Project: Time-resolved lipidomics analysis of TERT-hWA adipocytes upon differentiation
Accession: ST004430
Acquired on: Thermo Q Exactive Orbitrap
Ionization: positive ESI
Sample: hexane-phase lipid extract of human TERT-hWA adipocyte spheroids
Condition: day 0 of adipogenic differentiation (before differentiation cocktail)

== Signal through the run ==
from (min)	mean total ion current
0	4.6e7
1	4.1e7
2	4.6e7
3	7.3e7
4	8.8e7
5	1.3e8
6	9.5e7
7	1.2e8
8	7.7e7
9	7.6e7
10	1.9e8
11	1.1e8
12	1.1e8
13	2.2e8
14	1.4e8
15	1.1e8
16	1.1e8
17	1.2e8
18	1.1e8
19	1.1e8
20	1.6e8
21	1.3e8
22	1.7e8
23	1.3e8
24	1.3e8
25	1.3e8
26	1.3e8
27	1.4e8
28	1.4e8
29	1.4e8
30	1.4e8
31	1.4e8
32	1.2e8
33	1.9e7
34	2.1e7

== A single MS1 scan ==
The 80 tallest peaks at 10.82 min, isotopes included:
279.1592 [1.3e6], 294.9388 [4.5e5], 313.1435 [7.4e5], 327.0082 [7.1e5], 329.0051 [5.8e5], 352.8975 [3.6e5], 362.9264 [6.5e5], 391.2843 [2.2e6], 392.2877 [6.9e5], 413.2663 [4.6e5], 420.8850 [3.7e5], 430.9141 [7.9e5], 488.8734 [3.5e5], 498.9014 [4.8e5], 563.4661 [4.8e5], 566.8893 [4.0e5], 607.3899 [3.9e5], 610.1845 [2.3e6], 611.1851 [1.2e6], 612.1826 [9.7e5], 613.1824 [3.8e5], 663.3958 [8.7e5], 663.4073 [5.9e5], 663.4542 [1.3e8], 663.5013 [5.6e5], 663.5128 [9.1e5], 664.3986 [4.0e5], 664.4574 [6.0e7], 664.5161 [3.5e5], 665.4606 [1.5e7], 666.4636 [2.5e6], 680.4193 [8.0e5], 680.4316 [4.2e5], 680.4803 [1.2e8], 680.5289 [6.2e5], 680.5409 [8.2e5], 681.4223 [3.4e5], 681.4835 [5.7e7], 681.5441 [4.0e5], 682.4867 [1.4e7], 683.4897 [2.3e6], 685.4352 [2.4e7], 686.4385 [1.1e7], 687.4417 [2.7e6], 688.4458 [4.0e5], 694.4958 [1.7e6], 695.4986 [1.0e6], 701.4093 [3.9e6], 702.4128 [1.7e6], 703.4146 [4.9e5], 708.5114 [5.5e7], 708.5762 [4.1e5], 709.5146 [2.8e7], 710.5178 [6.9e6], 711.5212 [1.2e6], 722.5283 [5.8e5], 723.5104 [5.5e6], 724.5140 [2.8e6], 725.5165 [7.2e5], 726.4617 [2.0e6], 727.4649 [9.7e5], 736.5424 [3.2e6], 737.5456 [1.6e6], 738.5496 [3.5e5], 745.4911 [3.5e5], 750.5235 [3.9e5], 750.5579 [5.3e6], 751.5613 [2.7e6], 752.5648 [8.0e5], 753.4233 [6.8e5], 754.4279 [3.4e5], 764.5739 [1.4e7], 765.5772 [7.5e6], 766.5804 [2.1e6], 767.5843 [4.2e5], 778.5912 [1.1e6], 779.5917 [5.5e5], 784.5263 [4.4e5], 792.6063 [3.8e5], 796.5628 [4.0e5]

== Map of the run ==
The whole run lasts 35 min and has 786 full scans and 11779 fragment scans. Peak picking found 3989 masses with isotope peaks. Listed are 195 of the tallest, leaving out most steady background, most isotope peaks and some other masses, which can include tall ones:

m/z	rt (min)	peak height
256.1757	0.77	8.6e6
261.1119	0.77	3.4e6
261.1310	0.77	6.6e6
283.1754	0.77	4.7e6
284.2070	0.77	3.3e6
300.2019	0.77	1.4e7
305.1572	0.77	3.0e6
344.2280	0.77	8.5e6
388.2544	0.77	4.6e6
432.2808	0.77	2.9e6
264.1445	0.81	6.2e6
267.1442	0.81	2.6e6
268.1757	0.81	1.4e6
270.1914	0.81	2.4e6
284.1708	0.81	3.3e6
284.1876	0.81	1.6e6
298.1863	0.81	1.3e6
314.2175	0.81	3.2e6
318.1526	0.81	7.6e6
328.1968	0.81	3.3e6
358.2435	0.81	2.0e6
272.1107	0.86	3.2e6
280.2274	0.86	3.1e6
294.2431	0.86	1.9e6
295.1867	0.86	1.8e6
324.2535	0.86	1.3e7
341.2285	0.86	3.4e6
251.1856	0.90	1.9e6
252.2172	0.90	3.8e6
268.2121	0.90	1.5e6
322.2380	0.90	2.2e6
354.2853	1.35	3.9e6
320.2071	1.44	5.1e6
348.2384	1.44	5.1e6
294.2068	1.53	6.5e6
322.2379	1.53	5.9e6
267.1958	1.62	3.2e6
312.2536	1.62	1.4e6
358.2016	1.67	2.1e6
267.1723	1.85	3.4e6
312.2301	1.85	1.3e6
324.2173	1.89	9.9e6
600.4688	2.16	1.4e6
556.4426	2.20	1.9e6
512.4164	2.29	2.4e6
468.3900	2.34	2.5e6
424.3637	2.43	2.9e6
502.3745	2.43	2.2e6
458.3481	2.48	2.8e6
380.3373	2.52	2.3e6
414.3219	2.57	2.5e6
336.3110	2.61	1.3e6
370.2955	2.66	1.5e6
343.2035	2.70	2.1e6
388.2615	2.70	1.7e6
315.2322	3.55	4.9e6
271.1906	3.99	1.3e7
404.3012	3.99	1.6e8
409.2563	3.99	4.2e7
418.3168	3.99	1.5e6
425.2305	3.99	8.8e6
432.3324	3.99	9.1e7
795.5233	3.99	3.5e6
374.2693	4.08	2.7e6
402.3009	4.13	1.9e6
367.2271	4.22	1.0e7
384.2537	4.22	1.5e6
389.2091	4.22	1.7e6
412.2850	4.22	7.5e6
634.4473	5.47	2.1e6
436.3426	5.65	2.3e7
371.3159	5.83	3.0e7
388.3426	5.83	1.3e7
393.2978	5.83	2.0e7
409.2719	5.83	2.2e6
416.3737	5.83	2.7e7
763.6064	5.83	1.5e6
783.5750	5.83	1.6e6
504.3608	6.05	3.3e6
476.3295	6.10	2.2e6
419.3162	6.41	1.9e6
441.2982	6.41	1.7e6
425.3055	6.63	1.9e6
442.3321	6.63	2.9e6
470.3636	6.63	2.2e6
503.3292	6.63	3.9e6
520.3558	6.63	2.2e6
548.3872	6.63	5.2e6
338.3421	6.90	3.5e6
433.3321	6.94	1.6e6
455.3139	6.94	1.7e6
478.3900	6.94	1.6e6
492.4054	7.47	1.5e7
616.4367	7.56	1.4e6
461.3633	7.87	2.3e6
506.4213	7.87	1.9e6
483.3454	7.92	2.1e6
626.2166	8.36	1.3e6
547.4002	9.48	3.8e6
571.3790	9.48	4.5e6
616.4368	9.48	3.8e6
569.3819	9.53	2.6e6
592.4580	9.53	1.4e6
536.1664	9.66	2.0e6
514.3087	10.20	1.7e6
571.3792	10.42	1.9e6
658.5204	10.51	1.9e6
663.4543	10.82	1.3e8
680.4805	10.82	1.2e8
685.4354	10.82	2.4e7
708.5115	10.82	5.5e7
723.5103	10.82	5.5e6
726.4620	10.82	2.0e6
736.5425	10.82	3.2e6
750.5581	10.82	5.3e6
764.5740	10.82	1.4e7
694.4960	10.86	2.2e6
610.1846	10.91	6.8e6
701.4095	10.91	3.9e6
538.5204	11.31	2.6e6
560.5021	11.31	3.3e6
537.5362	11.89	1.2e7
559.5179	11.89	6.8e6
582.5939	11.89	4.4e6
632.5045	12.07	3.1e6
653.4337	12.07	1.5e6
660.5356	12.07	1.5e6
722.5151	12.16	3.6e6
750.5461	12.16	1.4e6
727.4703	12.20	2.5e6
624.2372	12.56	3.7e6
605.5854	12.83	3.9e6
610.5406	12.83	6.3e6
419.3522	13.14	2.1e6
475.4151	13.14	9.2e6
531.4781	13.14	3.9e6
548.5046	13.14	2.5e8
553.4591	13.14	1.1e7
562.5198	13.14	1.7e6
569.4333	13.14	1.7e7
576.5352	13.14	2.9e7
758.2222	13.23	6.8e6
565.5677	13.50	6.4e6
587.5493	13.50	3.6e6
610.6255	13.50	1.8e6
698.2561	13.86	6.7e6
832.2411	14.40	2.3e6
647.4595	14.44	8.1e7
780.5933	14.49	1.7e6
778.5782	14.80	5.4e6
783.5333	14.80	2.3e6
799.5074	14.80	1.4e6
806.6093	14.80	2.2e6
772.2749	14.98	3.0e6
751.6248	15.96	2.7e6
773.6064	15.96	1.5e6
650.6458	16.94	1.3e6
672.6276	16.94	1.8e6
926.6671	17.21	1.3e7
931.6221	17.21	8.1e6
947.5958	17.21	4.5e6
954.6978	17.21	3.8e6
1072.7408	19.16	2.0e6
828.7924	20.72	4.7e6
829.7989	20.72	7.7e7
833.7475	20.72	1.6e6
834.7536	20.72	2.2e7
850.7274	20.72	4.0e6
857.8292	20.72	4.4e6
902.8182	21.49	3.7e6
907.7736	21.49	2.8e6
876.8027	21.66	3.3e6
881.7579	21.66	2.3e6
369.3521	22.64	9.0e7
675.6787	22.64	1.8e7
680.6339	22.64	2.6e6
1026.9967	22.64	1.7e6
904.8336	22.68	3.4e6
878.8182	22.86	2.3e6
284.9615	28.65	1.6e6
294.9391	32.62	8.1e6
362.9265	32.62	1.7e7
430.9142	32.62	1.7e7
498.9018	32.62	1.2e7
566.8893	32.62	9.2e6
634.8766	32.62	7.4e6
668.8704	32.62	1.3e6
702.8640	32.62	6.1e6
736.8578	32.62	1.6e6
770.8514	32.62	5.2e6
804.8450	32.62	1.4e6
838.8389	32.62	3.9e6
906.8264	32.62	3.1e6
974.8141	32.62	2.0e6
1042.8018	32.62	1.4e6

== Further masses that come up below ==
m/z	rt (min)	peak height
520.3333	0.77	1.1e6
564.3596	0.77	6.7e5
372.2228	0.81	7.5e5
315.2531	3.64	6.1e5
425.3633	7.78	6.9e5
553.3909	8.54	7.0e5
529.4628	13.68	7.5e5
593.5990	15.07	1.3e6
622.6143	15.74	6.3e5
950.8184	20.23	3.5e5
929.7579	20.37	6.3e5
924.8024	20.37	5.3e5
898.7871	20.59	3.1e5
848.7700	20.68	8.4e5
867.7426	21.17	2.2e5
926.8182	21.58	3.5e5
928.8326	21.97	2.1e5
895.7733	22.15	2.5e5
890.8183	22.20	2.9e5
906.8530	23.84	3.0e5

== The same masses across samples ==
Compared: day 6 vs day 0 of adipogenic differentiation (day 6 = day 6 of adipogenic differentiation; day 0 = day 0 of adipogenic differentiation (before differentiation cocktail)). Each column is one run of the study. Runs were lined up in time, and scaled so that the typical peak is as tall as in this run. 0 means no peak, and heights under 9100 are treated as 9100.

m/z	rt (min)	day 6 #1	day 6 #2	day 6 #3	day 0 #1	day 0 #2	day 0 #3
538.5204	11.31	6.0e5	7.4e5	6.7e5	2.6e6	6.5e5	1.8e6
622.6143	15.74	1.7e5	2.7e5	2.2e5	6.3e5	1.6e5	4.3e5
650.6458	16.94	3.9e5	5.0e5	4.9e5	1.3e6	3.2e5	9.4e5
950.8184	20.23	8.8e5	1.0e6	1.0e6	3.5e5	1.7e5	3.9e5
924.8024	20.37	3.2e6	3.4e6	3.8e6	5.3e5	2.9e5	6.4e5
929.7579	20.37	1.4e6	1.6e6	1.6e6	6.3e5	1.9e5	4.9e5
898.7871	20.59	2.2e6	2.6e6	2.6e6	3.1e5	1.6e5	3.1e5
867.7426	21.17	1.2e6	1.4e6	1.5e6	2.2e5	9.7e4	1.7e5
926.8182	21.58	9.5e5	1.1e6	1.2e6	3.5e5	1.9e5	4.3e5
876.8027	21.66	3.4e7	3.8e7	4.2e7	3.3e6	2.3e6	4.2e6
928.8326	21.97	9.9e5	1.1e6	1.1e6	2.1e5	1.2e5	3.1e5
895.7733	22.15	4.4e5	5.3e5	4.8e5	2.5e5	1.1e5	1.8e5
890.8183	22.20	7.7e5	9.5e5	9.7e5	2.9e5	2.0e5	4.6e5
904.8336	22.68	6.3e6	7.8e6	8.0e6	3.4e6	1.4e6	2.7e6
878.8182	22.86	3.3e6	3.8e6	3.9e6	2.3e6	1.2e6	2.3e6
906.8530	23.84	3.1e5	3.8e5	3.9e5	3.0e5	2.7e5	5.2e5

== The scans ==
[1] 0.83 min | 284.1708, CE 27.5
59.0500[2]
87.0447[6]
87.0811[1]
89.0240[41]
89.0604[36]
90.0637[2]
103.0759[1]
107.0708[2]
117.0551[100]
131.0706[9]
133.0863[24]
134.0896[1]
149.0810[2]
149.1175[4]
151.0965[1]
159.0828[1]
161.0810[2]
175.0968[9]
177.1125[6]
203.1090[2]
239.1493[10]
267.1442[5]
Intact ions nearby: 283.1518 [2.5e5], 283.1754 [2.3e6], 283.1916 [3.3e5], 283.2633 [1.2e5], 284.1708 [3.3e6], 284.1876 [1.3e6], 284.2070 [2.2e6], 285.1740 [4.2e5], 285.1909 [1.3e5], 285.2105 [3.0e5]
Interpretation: Tentatively COC(=O)COCCOCCOCCOCCO (C11H22O7, [M+NH4]+). The spectrum may be mixed.
Chance of each structure for C11H22O7 [M+NH4]+: COC(=O)COCCOCCOCCOCCO 0.65; none of these 0.35
Peak formulas, by exact mass: 267.1442: C11H23O7+; 239.1493: C10H23O6+; 177.1125: C8H17O4+; 175.0968: C8H15O4+; 133.0863: C6H13O3+; 131.0706: C6H11O3+; 117.0551: C5H9O3+; 89.0604: C4H9O2+; 89.0240: C3H5O3+; 87.0447: C4H7O2+

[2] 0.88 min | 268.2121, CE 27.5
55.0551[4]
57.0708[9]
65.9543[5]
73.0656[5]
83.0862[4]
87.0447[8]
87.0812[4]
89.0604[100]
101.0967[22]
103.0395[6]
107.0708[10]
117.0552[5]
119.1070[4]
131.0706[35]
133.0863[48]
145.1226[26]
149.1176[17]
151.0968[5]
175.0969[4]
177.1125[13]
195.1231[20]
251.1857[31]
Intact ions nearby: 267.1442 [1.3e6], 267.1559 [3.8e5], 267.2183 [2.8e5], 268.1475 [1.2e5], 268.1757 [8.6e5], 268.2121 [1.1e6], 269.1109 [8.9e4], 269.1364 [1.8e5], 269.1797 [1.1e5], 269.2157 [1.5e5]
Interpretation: [M+NH4]+ of C12H26O5, probably Tetraethyleneglycol monobutyl ether, CCCCOCCOCCOCCOCCO. Class: Organooxygen compounds. The spectrum may be mixed.
Chance of each structure for C12H26O5 [M+NH4]+: Tetraethyleneglycol monobutyl ether, CCCCOCCOCCOCCOCCO 0.88; none of these 0.12
Peak formulas, by exact mass: 251.1857: C12H27O5+; 195.1231: C8H19O5+ (piece *OCCOCCOCCOCCO); 151.0968: C6H15O4+ (piece *OCCOCCOCCO); 149.1176: C7H17O3+; 145.1226: C8H17O2+ (piece *CCOCCOCCCC); 133.0863: C6H13O3+ (piece *CCOCCOCCO); 131.0706: C6H11O3+; 119.1070: C6H15O2+ (piece *OCCOCCCC); 117.0552: C5H9O3+; 107.0708: C4H11O3+ (piece *OCCOCCO); 103.0395: C4H7O3+; 101.0967: C6H13O+ (piece *CCOCCCC); 89.0604: C4H9O2+ (piece *CCOCCO); 87.0447: C4H7O2+; 83.0862: C6H11+; 73.0656: C4H9O+ (piece *OCCCC); 57.0708: C4H9+ (piece *CCCC); 55.0551: C4H7+

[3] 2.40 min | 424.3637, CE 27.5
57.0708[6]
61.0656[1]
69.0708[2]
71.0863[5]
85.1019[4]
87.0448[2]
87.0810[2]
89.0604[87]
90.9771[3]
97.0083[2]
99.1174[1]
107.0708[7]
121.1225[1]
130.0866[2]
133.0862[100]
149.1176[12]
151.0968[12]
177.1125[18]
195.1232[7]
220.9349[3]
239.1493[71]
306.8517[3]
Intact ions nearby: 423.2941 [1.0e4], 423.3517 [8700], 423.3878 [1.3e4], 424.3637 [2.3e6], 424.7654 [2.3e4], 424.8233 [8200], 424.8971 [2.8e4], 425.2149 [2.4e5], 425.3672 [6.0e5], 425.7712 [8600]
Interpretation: [M+NH4]+ of C22H46O6; probably Laureth-5, CCCCCCCCCCCCOCCOCCOCCOCCOCCO or a near isomer. Class: Organooxygen compounds.
Chance of each structure for C22H46O6 [M+NH4]+: Laureth-5, CCCCCCCCCCCCOCCOCCOCCOCCOCCO 0.48; CCCCCCCCCCC(C)OCCOCCOCCOCCOCCO 0.17; CCCCCCCCCC(CC)OCCOCCOCCOCCOCCO 0.09; CCCCCCCC(CCCC)OCCOCCOCCOCCOCCO 0.04; none of these 0.22
Peak formulas, by exact mass: 239.1493: C10H23O6+; 195.1232: C8H19O5+; 151.0968: C6H15O4+; 149.1176: C7H17O3+; 107.0708: C4H11O3+; 85.1019: C6H13+; 71.0863: C5H11+; 57.0708: C4H9+

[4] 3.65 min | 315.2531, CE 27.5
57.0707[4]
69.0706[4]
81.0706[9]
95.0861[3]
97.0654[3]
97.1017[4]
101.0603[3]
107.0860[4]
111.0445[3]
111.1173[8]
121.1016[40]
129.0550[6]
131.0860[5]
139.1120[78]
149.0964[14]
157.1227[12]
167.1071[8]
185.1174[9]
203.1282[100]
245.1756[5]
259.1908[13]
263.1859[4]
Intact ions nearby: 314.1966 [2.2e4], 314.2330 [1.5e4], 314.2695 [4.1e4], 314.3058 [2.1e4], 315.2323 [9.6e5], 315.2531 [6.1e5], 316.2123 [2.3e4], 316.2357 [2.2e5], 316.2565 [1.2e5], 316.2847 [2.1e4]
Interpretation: [M+H]+ of Dibutyl sebacate (C18H34O4); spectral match. CCCCOC(=O)CCCCCCCCC(=O)OCCCC. Compound class: Lipids and lipid-like molecules / Fatty Acyls.
Peak formulas, by exact mass: 259.1908: C14H27O4+ (piece *OC(=O)CCCCCCCCC(=O)OCCCC); 203.1282: C10H19O4+; 185.1174: C10H17O3+; 167.1071: C10H15O2+; 157.1227: C9H17O2+ (piece *CCCCC(=O)OCCCC); 149.0964: C10H13O+; 139.1120: C9H15O+; 131.0860: C10H11+; 121.1016: C9H13+; 111.1173: C8H15+; 107.0860: C8H11+; 101.0603: C5H9O2+ (piece *C(=O)OCCCC); 97.1017: C7H13+; 97.0654: C6H9O+; 95.0861: C7H11+; 81.0706: C6H9+; 69.0706: C5H9+; 57.0707: C4H9+ (piece *CCCC)

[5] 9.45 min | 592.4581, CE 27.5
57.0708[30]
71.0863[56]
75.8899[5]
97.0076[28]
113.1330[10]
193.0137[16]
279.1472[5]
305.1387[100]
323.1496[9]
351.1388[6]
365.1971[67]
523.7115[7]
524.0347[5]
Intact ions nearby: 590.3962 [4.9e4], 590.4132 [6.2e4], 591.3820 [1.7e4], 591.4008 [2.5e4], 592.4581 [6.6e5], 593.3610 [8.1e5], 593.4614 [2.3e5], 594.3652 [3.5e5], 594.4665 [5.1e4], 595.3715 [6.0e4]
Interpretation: [M+NH4]+ of C35H58O6; a weak lead is CC(C)CCCCCCCOC(=O)c1ccc(C(=O)OCCCCCC(C)C)c(C(=O)OCCCCCC(C)C)c1 or something close to it. Class: Benzene and substituted derivatives.
Chance of each structure for C35H58O6 [M+NH4]+: CC(C)CCCCCCCOC(=O)c1ccc(C(=O)OCCCCCC(C)C)c(C(=O)OCCCCCC(C)C)c1 0.19; CC(C)CCCCCCCOC(=O)c1ccc(C(=O)OCCCCCC(C)C)cc1C(=O)OCCCCCC(C)C 0.17; CC(C)CCCCCCCOC(=O)c1cc(C(=O)OCCCCCC(C)C)ccc1C(=O)OCCCCCC(C)C 0.14; 1-O-decyl 2-O,4-O-dioctyl benzene-1,2,4-tricarboxylate, CCCCCCCCCCOC(=O)c1ccc(C(=O)OCCCCCCCC)cc1C(=O)OCCCCCCCC 0.04; 2-O-decyl 1-O,4-O-dioctyl benzene-1,2,4-tricarboxylate, CCCCCCCCCCOC(=O)c1cc(C(=O)OCCCCCCCC)ccc1C(=O)OCCCCCCCC 0.04; none of these 0.42
Peak formulas, by exact mass: 365.1971: C20H29O6+; 323.1496: C17H23O6+; 305.1387: C17H21O5+; 193.0137: C9H5O5+; 113.1330: C8H17+; 71.0863: C5H11+; 57.0708: C4H9+

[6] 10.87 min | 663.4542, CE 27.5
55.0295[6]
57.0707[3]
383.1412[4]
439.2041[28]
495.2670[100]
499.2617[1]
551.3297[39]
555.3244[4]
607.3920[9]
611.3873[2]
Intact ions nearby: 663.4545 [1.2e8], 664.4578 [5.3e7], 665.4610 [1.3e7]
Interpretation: Tris(2,4-di-tert-butylphenyl)phosphate, C42H63O4P, [M+H]+, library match (level 2). SMILES CC(C)(C)c1ccc(OP(=O)(Oc2ccc(C(C)(C)C)cc2C(C)(C)C)Oc2ccc(C(C)(C)C)cc2C(C)(C)C)c(C(C)(C)C)c1. Class: Organic acids and derivatives > Organic phosphoric acids and derivatives.
Peak formulas, by exact mass: 607.3920: C38H56O4P+; 551.3297: C34H48O4P+; 495.2670: C30H40O4P+; 439.2041: C26H32O4P+; 383.1412: C22H24O4P+

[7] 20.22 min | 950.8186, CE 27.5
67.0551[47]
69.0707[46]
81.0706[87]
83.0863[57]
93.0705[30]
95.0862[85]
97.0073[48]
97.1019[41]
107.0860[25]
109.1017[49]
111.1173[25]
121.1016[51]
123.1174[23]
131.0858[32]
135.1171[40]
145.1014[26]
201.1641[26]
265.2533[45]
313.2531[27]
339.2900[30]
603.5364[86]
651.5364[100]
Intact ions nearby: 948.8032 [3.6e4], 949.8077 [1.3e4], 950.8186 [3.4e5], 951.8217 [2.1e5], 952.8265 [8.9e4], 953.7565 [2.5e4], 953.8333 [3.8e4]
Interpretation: [M+NH4]+ of TG 58:7, C61H104O6 (rule-based lipid annotation).
Peak formulas, by exact mass: 651.5364: C43H71O4+; 603.5364: C39H71O4+; 339.2900: C21H39O3+; 313.2531: C22H33O+; 265.2533: C18H33O+; 201.1641: C15H21+; 145.1014: C11H13+; 135.1171: C10H15+; 131.0858: C10H11+; 123.1174: C9H15+; 121.1016: C9H13+; 111.1173: C8H15+; 109.1017: C8H13+; 107.0860: C8H11+; 97.1019: C7H13+; 95.0862: C7H11+; 93.0705: C7H9+; 83.0863: C6H11+; 81.0706: C6H9+; 69.0707: C5H9+; 67.0551: C5H7+

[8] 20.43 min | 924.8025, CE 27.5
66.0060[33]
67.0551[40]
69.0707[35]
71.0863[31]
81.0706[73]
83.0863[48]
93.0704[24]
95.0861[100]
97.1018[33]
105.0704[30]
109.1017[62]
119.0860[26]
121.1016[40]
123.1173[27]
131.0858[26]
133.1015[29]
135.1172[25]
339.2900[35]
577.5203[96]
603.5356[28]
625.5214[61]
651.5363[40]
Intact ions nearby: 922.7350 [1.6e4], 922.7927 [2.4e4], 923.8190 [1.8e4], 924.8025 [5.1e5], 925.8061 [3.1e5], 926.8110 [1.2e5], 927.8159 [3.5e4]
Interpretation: Level 3: TG 56:6 | C59H102O6 | [M+NH4]+. Sum composition; the individual chains are not resolved.
Peak formulas, by exact mass: 651.5363: C43H71O4+; 625.5214: C41H69O4+; 603.5356: C39H71O4+; 577.5203: C37H69O4+; 339.2900: C21H39O3+; 135.1172: C10H15+; 133.1015: C10H13+; 131.0858: C10H11+; 123.1173: C9H15+; 121.1016: C9H13+; 119.0860: C9H11+; 109.1017: C8H13+; 105.0704: C8H9+; 97.1018: C7H13+; 95.0861: C7H11+; 93.0704: C7H9+; 83.0863: C6H11+; 81.0706: C6H9+; 71.0863: C5H11+; 69.0707: C5H9+; 67.0551: C5H7+

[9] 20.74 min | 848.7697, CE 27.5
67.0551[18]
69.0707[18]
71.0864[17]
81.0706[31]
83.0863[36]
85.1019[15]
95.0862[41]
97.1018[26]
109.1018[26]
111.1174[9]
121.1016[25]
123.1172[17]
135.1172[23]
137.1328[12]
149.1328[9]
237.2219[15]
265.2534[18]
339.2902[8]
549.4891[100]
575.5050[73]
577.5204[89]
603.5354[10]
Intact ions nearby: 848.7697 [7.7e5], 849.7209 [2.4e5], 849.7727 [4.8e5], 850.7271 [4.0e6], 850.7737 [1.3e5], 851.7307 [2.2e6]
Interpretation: triacylglycerol; TG 50:2; C53H98O6; [M+NH4]+.
Peak formulas, by exact mass: 603.5354: C39H71O4+; 577.5204: C37H69O4+; 575.5050: C37H67O4+; 549.4891: C35H65O4+; 339.2902: C21H39O3+; 265.2534: C18H33O+; 237.2219: C16H29O+; 149.1328: C11H17+; 137.1328: C10H17+; 135.1172: C10H15+; 123.1172: C9H15+; 121.1016: C9H13+; 111.1174: C8H15+; 109.1018: C8H13+; 97.1018: C7H13+; 95.0862: C7H11+; 85.1019: C6H13+; 83.0863: C6H11+; 81.0706: C6H9+; 71.0864: C5H11+; 69.0707: C5H9+; 67.0551: C5H7+

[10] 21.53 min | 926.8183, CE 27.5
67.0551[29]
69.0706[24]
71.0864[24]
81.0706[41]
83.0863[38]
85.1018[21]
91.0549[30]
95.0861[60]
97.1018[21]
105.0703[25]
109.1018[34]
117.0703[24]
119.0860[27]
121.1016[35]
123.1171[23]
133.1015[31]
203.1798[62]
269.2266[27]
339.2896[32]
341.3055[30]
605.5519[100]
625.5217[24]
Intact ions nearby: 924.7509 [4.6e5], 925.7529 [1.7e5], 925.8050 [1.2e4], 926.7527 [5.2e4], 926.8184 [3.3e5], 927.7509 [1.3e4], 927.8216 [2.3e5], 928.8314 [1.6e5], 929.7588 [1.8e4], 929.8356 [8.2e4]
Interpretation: [M+NH4]+ of TG 56:5, C59H104O6 (rule-based lipid annotation). Sum composition; the individual chains are not resolved.
Peak formulas, by exact mass: 625.5217: C41H69O4+; 605.5519: C39H73O4+; 341.3055: C21H41O3+; 339.2896: C21H39O3+; 269.2266: C20H29+; 203.1798: C15H23+; 133.1015: C10H13+; 123.1171: C9H15+; 121.1016: C9H13+; 119.0860: C9H11+; 117.0703: C9H9+; 109.1018: C8H13+; 105.0703: C8H9+; 97.1018: C7H13+; 95.0861: C7H11+; 91.0549: C7H7+; 85.1018: C6H13+; 83.0863: C6H11+; 81.0706: C6H9+; 71.0864: C5H11+; 69.0706: C5H9+; 67.0551: C5H7+

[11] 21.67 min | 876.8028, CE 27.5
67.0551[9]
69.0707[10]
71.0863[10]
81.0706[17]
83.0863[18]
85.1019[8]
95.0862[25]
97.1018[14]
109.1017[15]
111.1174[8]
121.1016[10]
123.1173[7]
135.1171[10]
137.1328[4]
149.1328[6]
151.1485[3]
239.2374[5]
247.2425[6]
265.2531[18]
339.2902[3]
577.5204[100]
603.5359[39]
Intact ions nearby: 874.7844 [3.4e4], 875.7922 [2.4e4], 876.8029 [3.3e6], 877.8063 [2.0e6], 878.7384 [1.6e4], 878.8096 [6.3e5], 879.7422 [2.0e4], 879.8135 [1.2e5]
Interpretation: triacylglycerol; TG 52:2; C55H102O6; [M+NH4]+.
Peak formulas, by exact mass: 603.5359: C39H71O4+; 577.5204: C37H69O4+; 265.2531: C18H33O+; 247.2425: C18H31+; 239.2374: C16H31O+; 149.1328: C11H17+; 135.1171: C10H15+; 123.1173: C9H15+; 121.1016: C9H13+; 111.1174: C8H15+; 109.1017: C8H13+; 97.1018: C7H13+; 95.0862: C7H11+; 85.1019: C6H13+; 83.0863: C6H11+; 81.0706: C6H9+; 71.0863: C5H11+; 69.0707: C5H9+; 67.0551: C5H7+

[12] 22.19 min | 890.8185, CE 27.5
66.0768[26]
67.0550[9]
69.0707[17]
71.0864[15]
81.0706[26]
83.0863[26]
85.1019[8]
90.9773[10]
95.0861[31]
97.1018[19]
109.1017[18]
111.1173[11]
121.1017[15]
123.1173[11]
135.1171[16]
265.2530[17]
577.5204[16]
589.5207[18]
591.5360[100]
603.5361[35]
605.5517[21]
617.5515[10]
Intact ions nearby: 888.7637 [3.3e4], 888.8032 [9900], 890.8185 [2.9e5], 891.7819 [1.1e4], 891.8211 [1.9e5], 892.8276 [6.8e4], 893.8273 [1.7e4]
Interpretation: [M+NH4]+ of TG 53:2, C56H104O6 (rule-based lipid annotation). Only the total of carbons and double bonds is known.
Peak formulas, by exact mass: 617.5515: C40H73O4+; 605.5517: C39H73O4+; 603.5361: C39H71O4+; 591.5360: C38H71O4+; 589.5207: C38H69O4+; 577.5204: C37H69O4+; 265.2530: C18H33O+; 135.1171: C10H15+; 123.1173: C9H15+; 121.1017: C9H13+; 111.1173: C8H15+; 109.1017: C8H13+; 97.1018: C7H13+; 95.0861: C7H11+; 85.1019: C6H13+; 83.0863: C6H11+; 81.0706: C6H9+; 71.0864: C5H11+; 69.0707: C5H9+; 67.0550: C5H7+

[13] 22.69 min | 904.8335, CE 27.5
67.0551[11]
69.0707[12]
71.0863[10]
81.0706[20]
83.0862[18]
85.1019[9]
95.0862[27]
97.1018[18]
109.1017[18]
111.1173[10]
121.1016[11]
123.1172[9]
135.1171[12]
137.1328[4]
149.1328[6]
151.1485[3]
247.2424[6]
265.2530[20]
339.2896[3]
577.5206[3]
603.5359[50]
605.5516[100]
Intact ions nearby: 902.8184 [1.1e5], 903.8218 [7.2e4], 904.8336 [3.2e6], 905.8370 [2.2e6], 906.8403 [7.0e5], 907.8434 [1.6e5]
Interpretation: Lipid: TG 54:2 (C57H106O6, [M+NH4]+). Only the total of carbons and double bonds is known.
Peak formulas, by exact mass: 605.5516: C39H73O4+; 603.5359: C39H71O4+; 265.2530: C18H33O+; 247.2424: C18H31+; 149.1328: C11H17+; 137.1328: C10H17+; 135.1171: C10H15+; 123.1172: C9H15+; 121.1016: C9H13+; 111.1173: C8H15+; 109.1017: C8H13+; 97.1018: C7H13+; 95.0862: C7H11+; 85.1019: C6H13+; 83.0862: C6H11+; 81.0706: C6H9+; 71.0863: C5H11+; 69.0707: C5H9+; 67.0551: C5H7+

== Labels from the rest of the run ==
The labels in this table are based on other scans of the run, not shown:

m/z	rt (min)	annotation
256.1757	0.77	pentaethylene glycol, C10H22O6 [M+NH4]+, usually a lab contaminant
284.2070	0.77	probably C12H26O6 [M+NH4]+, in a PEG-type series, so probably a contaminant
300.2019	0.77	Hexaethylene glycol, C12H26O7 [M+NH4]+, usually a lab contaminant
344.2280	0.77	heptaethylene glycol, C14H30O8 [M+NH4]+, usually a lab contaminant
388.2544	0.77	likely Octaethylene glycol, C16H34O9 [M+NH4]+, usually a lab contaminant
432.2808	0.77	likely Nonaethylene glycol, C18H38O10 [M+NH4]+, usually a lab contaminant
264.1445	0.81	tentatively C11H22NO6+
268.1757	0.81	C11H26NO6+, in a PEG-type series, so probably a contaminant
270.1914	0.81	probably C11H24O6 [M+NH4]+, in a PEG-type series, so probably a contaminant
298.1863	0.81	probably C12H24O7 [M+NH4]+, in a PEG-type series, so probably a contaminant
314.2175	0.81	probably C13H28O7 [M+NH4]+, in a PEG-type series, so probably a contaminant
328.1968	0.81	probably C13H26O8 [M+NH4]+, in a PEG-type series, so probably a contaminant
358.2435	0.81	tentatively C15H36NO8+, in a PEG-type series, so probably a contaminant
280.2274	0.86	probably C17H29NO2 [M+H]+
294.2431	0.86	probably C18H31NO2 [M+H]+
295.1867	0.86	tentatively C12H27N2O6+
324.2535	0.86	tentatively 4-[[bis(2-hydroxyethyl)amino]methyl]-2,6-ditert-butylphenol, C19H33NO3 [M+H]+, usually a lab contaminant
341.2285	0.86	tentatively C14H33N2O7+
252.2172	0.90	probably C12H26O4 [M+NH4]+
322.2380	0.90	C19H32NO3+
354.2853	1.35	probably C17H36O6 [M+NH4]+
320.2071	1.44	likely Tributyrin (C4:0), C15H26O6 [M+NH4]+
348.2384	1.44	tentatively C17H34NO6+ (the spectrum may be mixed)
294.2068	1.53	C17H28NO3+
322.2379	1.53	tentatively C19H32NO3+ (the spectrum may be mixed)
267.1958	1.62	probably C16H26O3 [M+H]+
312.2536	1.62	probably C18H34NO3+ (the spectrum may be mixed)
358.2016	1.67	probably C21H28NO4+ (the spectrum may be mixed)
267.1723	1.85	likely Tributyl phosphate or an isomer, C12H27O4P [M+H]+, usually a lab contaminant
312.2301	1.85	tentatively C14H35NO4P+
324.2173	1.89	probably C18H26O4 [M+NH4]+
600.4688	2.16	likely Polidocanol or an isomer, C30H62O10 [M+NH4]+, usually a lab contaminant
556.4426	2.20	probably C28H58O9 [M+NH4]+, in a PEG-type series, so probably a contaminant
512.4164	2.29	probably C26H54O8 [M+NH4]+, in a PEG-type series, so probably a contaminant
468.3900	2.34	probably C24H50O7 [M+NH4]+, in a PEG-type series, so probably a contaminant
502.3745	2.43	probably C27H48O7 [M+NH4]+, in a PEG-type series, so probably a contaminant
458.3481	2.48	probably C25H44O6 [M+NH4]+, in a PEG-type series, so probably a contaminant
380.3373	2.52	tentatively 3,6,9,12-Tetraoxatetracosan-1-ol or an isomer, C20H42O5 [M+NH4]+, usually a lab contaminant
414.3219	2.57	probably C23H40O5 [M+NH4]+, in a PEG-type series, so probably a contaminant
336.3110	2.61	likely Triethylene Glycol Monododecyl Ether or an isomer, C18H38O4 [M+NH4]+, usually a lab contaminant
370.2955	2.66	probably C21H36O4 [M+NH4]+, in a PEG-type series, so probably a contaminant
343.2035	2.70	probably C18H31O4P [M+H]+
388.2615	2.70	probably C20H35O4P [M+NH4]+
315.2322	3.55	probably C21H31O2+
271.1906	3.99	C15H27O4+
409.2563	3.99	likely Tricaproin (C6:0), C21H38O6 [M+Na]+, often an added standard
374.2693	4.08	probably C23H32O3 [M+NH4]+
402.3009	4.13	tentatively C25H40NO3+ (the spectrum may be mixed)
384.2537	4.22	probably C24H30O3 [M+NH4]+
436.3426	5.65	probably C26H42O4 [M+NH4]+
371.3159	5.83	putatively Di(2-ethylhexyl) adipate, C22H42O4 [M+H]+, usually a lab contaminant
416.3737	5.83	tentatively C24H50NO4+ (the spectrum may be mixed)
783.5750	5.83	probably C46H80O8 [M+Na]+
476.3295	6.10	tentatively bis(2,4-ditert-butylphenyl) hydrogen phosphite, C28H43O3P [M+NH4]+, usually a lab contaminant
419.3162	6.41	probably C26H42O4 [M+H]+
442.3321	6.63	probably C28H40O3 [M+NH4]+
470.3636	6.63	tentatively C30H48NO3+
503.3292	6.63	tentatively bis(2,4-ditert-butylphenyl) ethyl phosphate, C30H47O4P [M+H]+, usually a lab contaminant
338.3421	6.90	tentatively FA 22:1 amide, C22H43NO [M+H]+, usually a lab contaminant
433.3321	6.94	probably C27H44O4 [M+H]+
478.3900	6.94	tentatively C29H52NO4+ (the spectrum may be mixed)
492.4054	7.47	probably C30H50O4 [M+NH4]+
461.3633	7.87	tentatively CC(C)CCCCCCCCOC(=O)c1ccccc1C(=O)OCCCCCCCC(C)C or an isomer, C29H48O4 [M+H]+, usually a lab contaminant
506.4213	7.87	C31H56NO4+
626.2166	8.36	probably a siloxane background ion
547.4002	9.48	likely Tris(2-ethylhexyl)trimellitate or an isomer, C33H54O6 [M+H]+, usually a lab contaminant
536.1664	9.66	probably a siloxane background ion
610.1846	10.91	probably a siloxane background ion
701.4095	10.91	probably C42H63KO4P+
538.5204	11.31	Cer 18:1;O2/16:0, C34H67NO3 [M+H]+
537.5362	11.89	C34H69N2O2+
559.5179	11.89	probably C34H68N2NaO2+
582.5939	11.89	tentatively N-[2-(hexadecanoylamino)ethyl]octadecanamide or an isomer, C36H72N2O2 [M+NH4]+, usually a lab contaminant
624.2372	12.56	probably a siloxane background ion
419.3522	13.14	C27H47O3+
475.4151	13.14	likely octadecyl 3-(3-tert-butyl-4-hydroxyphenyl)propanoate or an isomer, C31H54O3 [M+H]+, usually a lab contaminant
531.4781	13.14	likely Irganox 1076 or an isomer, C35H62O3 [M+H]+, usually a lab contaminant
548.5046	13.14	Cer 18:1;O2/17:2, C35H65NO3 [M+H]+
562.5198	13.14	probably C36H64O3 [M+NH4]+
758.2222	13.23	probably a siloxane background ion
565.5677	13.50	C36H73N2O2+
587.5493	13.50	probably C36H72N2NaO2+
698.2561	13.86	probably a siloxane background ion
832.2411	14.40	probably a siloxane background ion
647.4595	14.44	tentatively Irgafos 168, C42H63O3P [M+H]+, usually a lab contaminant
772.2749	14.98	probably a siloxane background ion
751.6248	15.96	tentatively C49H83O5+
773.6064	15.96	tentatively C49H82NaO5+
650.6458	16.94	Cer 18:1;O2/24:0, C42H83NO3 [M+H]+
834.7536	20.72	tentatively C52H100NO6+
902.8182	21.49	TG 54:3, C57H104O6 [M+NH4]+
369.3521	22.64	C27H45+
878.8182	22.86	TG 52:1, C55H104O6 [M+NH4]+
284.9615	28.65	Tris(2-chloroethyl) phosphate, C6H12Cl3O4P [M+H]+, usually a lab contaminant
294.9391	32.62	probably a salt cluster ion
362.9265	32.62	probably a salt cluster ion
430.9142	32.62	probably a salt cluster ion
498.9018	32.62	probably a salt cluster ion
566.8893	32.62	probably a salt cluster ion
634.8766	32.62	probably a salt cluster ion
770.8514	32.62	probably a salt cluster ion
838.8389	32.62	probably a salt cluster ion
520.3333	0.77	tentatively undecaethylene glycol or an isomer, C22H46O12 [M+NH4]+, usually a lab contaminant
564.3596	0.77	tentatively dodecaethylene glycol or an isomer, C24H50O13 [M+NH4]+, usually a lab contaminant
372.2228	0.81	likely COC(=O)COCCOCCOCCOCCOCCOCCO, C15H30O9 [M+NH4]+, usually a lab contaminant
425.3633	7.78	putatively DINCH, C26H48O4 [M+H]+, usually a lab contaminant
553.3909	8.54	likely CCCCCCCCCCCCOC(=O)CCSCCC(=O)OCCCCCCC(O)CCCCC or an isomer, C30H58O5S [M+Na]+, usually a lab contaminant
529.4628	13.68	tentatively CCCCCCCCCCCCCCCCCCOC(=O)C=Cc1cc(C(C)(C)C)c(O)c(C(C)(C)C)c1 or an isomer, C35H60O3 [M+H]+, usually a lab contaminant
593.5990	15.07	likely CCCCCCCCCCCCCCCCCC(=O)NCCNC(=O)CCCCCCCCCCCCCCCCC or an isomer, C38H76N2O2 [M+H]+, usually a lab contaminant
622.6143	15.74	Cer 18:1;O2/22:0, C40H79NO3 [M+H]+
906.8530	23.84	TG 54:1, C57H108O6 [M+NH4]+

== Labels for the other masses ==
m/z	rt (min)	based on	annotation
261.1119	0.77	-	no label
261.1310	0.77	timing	probably [M+Na]+ of the molecule that gives 256.1757 (pentaethylene glycol), usually a lab contaminant
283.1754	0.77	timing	probably [M+H]+ of the molecule that gives 300.2019 (Hexaethylene glycol), usually a lab contaminant
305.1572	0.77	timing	probably [M+Na]+ of the molecule that gives 300.2019 (Hexaethylene glycol), usually a lab contaminant
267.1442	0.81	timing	probably [M+H]+ of the molecule that gives 284.1708 (tentatively COC(=O)COCCOCCOCCOCCO), usually a lab contaminant
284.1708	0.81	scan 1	tentatively COC(=O)COCCOCCOCCOCCO, C11H22O7 [M+NH4]+ (the spectrum may be mixed), usually a lab contaminant
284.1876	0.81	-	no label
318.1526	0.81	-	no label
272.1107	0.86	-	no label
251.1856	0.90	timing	probably [M+H]+ of the molecule that gives 268.2121 (likely Tetraethyleneglycol monobutyl ether), usually a lab contaminant
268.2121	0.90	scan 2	likely Tetraethyleneglycol monobutyl ether, C12H26O5 [M+NH4]+ (the spectrum may be mixed), usually a lab contaminant
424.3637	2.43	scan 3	likely Laureth-5 or an isomer, C22H46O6 [M+NH4]+, usually a lab contaminant
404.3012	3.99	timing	probably [M+NH4]+ of the molecule that gives 409.2563 (likely Tricaproin (C6:0)), often an added standard
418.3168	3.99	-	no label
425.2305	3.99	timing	probably [M+K]+ of the molecule that gives 409.2563 (likely Tricaproin (C6:0)), often an added standard
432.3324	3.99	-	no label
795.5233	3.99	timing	probably [2M+Na]+ of the molecule that gives 409.2563 (likely Tricaproin (C6:0)), often an added standard
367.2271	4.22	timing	probably [M+H]+ of the molecule that gives 384.2537 (C24H30O3)
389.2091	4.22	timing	probably [M+Na]+ of the molecule that gives 384.2537 (C24H30O3)
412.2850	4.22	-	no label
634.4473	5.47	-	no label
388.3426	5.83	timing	probably [M+NH4]+ of the molecule that gives 371.3159 (putatively Di(2-ethylhexyl) adipate), usually a lab contaminant
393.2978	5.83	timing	probably [M+Na]+ of the molecule that gives 371.3159 (putatively Di(2-ethylhexyl) adipate), usually a lab contaminant
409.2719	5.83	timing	probably [M+K]+ of the molecule that gives 371.3159 (putatively Di(2-ethylhexyl) adipate), usually a lab contaminant
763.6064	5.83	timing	probably [2M+Na]+ of the molecule that gives 371.3159 (putatively Di(2-ethylhexyl) adipate), usually a lab contaminant
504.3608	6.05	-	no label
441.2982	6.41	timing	probably [M+Na]+ of the molecule that gives 419.3162 (C26H42O4)
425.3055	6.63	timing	probably [M+H]+ of the molecule that gives 442.3321 (C28H40O3)
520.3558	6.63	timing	probably [M+NH4]+ of the molecule that gives 503.3292 (tentatively bis(2,4-ditert-butylphenyl) ethyl phosphate), usually a lab contaminant
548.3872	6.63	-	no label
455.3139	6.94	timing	probably [M+Na]+ of the molecule that gives 433.3321 (C27H44O4)
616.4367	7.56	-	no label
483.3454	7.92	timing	probably [M+Na]+ of the molecule that gives 461.3633 (C29H48O4), usually a lab contaminant
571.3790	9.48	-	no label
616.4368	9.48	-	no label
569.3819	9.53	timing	probably [M+Na]+ of the molecule that gives 547.4002 (likely Tris(2-ethylhexyl)trimellitate or an isomer), usually a lab contaminant
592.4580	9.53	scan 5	tentatively CC(C)CCCCCCCOC(=O)c1ccc(C(=O)OCCCCCC(C)C)c(C(=O)OCCCCCC(C)C)c1 or an isomer, C35H58O6 [M+NH4]+, usually a lab contaminant
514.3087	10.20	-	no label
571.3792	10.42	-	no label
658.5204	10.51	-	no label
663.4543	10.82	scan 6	putatively Tris(2,4-di-tert-butylphenyl)phosphate, C42H63O4P [M+H]+, usually a lab contaminant
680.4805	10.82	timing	probably [M+NH4]+ of the molecule that gives 663.4543 (putatively Tris(2,4-di-tert-butylphenyl)phosphate), usually a lab contaminant
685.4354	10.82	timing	probably [M+Na]+ of the molecule that gives 663.4543 (putatively Tris(2,4-di-tert-butylphenyl)phosphate), usually a lab contaminant
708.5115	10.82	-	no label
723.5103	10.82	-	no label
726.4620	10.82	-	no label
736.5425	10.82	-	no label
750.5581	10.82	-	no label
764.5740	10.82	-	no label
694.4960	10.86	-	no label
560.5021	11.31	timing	probably [M+Na]+ of the molecule that gives 538.5204 (Cer 18:1;O2/16:0)
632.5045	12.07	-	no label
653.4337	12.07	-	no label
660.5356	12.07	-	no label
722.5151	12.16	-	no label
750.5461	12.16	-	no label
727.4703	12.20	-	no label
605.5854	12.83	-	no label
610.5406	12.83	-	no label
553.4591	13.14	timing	probably [M+Na]+ of the molecule that gives 531.4781 (likely Irganox 1076 or an isomer), usually a lab contaminant
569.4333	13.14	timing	probably [M+K]+ of the molecule that gives 531.4781 (likely Irganox 1076 or an isomer), usually a lab contaminant
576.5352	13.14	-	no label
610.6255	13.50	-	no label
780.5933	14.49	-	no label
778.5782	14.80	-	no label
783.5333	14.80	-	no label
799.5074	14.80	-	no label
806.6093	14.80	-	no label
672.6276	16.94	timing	probably [M+Na]+ of the molecule that gives 650.6458 (Cer 18:1;O2/24:0)
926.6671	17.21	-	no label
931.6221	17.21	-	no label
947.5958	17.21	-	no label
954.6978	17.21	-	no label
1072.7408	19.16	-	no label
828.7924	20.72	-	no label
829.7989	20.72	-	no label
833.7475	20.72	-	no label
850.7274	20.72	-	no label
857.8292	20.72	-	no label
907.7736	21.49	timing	probably [M+Na]+ of the molecule that gives 902.8182 (TG 54:3)
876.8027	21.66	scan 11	TG 52:2, C55H102O6 [M+NH4]+
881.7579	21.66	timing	probably [M+Na]+ of the molecule that gives 876.8027 (TG 52:2)
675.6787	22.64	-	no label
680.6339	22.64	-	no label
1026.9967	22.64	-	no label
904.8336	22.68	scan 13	TG 54:2, C57H106O6 [M+NH4]+
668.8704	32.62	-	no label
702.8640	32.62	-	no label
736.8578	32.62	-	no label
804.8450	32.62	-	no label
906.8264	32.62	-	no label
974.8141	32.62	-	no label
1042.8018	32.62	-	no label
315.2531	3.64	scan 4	putatively Dibutyl sebacate, C18H34O4 [M+H]+, usually a lab contaminant
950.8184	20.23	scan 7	TG 58:7, C61H104O6 [M+NH4]+
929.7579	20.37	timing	probably [M+Na]+ of the molecule that gives 924.8024 (TG 56:6)
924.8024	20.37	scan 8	TG 56:6, C59H102O6 [M+NH4]+
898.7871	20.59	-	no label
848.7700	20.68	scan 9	TG 50:2, C53H98O6 [M+NH4]+
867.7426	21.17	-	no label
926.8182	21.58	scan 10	TG 56:5, C59H104O6 [M+NH4]+
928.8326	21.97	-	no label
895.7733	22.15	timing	probably [M+Na]+ of the molecule that gives 890.8183 (TG 53:2)
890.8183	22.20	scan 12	TG 53:2, C56H104O6 [M+NH4]+

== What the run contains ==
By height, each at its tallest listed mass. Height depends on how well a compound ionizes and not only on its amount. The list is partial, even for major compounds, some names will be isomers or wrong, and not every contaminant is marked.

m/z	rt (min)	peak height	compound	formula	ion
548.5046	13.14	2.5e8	Cer 18:1;O2/17:2	C35H65NO3	[M+H]+
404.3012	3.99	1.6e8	likely Tricaproin (C6:0), often an added standard	C21H38O6	probably [M+NH4]+
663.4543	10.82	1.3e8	putatively Tris(2,4-di-tert-butylphenyl)phosphate, usually a lab contaminant	C42H63O4P	[M+H]+
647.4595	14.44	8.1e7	tentatively Irgafos 168, usually a lab contaminant	C42H63O3P	[M+H]+
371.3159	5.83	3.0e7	putatively Di(2-ethylhexyl) adipate, usually a lab contaminant	C22H42O4	[M+H]+
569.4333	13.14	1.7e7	likely Irganox 1076 or an isomer, usually a lab contaminant	C35H62O3	probably [M+K]+
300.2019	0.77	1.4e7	Hexaethylene glycol, usually a lab contaminant	C12H26O7	[M+NH4]+
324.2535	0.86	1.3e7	tentatively 4-[[bis(2-hydroxyethyl)amino]methyl]-2,6-ditert-butylphenol, usually a lab contaminant	C19H33NO3	[M+H]+
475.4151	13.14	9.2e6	likely octadecyl 3-(3-tert-butyl-4-hydroxyphenyl)propanoate or an isomer, usually a lab contaminant	C31H54O3	[M+H]+
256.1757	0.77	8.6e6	pentaethylene glycol, usually a lab contaminant	C10H22O6	[M+NH4]+
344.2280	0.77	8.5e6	heptaethylene glycol, usually a lab contaminant	C14H30O8	[M+NH4]+
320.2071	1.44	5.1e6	likely Tributyrin (C4:0)	C15H26O6	[M+NH4]+
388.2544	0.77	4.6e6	likely Octaethylene glycol, usually a lab contaminant	C16H34O9	[M+NH4]+
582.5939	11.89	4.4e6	tentatively N-[2-(hexadecanoylamino)ethyl]octadecanamide or an isomer, usually a lab contaminant	C36H72N2O2	[M+NH4]+
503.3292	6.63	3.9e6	tentatively bis(2,4-ditert-butylphenyl) ethyl phosphate, usually a lab contaminant	C30H47O4P	[M+H]+
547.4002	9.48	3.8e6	likely Tris(2-ethylhexyl)trimellitate or an isomer, usually a lab contaminant	C33H54O6	[M+H]+
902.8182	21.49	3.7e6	TG 54:3	C57H104O6	[M+NH4]+
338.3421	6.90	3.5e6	tentatively FA 22:1 amide, usually a lab contaminant	C22H43NO	[M+H]+
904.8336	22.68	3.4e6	TG 54:2	C57H106O6	[M+NH4]+
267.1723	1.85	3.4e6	likely Tributyl phosphate or an isomer, usually a lab contaminant	C12H27O4P	[M+H]+
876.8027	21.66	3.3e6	TG 52:2	C55H102O6	[M+NH4]+
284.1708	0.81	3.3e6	tentatively COC(=O)COCCOCCOCCOCCO (the spectrum may be mixed), usually a lab contaminant	C11H22O7	[M+NH4]+
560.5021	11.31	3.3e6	Cer 18:1;O2/16:0	C34H67NO3	probably [M+Na]+
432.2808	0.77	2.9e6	likely Nonaethylene glycol, usually a lab contaminant	C18H38O10	[M+NH4]+
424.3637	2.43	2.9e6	likely Laureth-5 or an isomer, usually a lab contaminant	C22H46O6	[M+NH4]+
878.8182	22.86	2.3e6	TG 52:1	C55H104O6	[M+NH4]+
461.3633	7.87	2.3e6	tentatively CC(C)CCCCCCCCOC(=O)c1ccccc1C(=O)OCCCCCCCC(C)C or an isomer, usually a lab contaminant	C29H48O4	[M+H]+
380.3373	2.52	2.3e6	tentatively 3,6,9,12-Tetraoxatetracosan-1-ol or an isomer, usually a lab contaminant	C20H42O5	[M+NH4]+
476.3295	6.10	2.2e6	tentatively bis(2,4-ditert-butylphenyl) hydrogen phosphite, usually a lab contaminant	C28H43O3P	[M+NH4]+
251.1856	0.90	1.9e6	likely Tetraethyleneglycol monobutyl ether (the spectrum may be mixed), usually a lab contaminant	C12H26O5	probably [M+H]+
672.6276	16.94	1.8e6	Cer 18:1;O2/24:0	C42H83NO3	probably [M+Na]+
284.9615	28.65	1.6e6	Tris(2-chloroethyl) phosphate, usually a lab contaminant	C6H12Cl3O4P	[M+H]+
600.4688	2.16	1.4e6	likely Polidocanol or an isomer, usually a lab contaminant	C30H62O10	[M+NH4]+
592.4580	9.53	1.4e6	tentatively CC(C)CCCCCCCOC(=O)c1ccc(C(=O)OCCCCCC(C)C)c(C(=O)OCCCCCC(C)C)c1 or an isomer, usually a lab contaminant	C35H58O6	[M+NH4]+
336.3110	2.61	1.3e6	likely Triethylene Glycol Monododecyl Ether or an isomer, usually a lab contaminant	C18H38O4	[M+NH4]+
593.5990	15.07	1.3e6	likely CCCCCCCCCCCCCCCCCC(=O)NCCNC(=O)CCCCCCCCCCCCCCCCC or an isomer, usually a lab contaminant	C38H76N2O2	[M+H]+
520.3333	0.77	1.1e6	tentatively undecaethylene glycol or an isomer, usually a lab contaminant	C22H46O12	[M+NH4]+
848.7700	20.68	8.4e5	TG 50:2	C53H98O6	[M+NH4]+
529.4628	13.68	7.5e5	tentatively CCCCCCCCCCCCCCCCCCOC(=O)C=Cc1cc(C(C)(C)C)c(O)c(C(C)(C)C)c1 or an isomer, usually a lab contaminant	C35H60O3	[M+H]+
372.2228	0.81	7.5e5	likely COC(=O)COCCOCCOCCOCCOCCOCCO, usually a lab contaminant	C15H30O9	[M+NH4]+
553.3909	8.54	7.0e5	likely CCCCCCCCCCCCOC(=O)CCSCCC(=O)OCCCCCCC(O)CCCCC or an isomer, usually a lab contaminant	C30H58O5S	[M+Na]+
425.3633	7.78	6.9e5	putatively DINCH, usually a lab contaminant	C26H48O4	[M+H]+
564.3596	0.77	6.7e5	tentatively dodecaethylene glycol or an isomer, usually a lab contaminant	C24H50O13	[M+NH4]+
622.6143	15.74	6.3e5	Cer 18:1;O2/22:0	C40H79NO3	[M+H]+
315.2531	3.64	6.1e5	putatively Dibutyl sebacate, usually a lab contaminant	C18H34O4	[M+H]+

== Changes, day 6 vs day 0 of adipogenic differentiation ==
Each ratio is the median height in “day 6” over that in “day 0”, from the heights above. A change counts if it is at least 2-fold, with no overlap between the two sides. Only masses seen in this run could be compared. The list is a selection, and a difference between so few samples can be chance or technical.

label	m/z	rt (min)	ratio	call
TG 52:2, C55H102O6 [M+NH4]+	876.8027	21.66	12	up in day 6
no label	898.7871	20.59	8.4	up in day 6
no label	867.7426	21.17	8.2	up in day 6
TG 56:6, C59H102O6 [M+NH4]+	924.8024	20.37	6.4	up in day 6
no label	928.8326	21.97	5.2	up in day 6
TG 53:2, C56H104O6 [M+NH4]+	890.8183	22.20	3.3	up in day 6
probably [M+Na]+ of the molecule that gives 924.8024 (TG 56:6)	929.7579	20.37	3.3	up in day 6
TG 56:5, C59H104O6 [M+NH4]+	926.8182	21.58	3.1	up in day 6
TG 54:2, C57H106O6 [M+NH4]+	904.8336	22.68	2.9	up in day 6
TG 58:7, C61H104O6 [M+NH4]+	950.8184	20.23	2.9	up in day 6
probably [M+Na]+ of the molecule that gives 890.8183 (TG 53:2)	895.7733	22.15	2.7	up in day 6
TG 52:1, C55H104O6 [M+NH4]+	878.8182	22.86	1.7	no clear difference
TG 54:1, C57H108O6 [M+NH4]+	906.8530	23.84	1.3	no clear difference
Cer 18:1;O2/24:0, C42H83NO3 [M+H]+	650.6458	16.94	0.52	no clear difference
Cer 18:1;O2/22:0, C40H79NO3 [M+H]+	622.6143	15.74	0.51	no clear difference
Cer 18:1;O2/16:0, C34H67NO3 [M+H]+	538.5204	11.31	0.37	no clear difference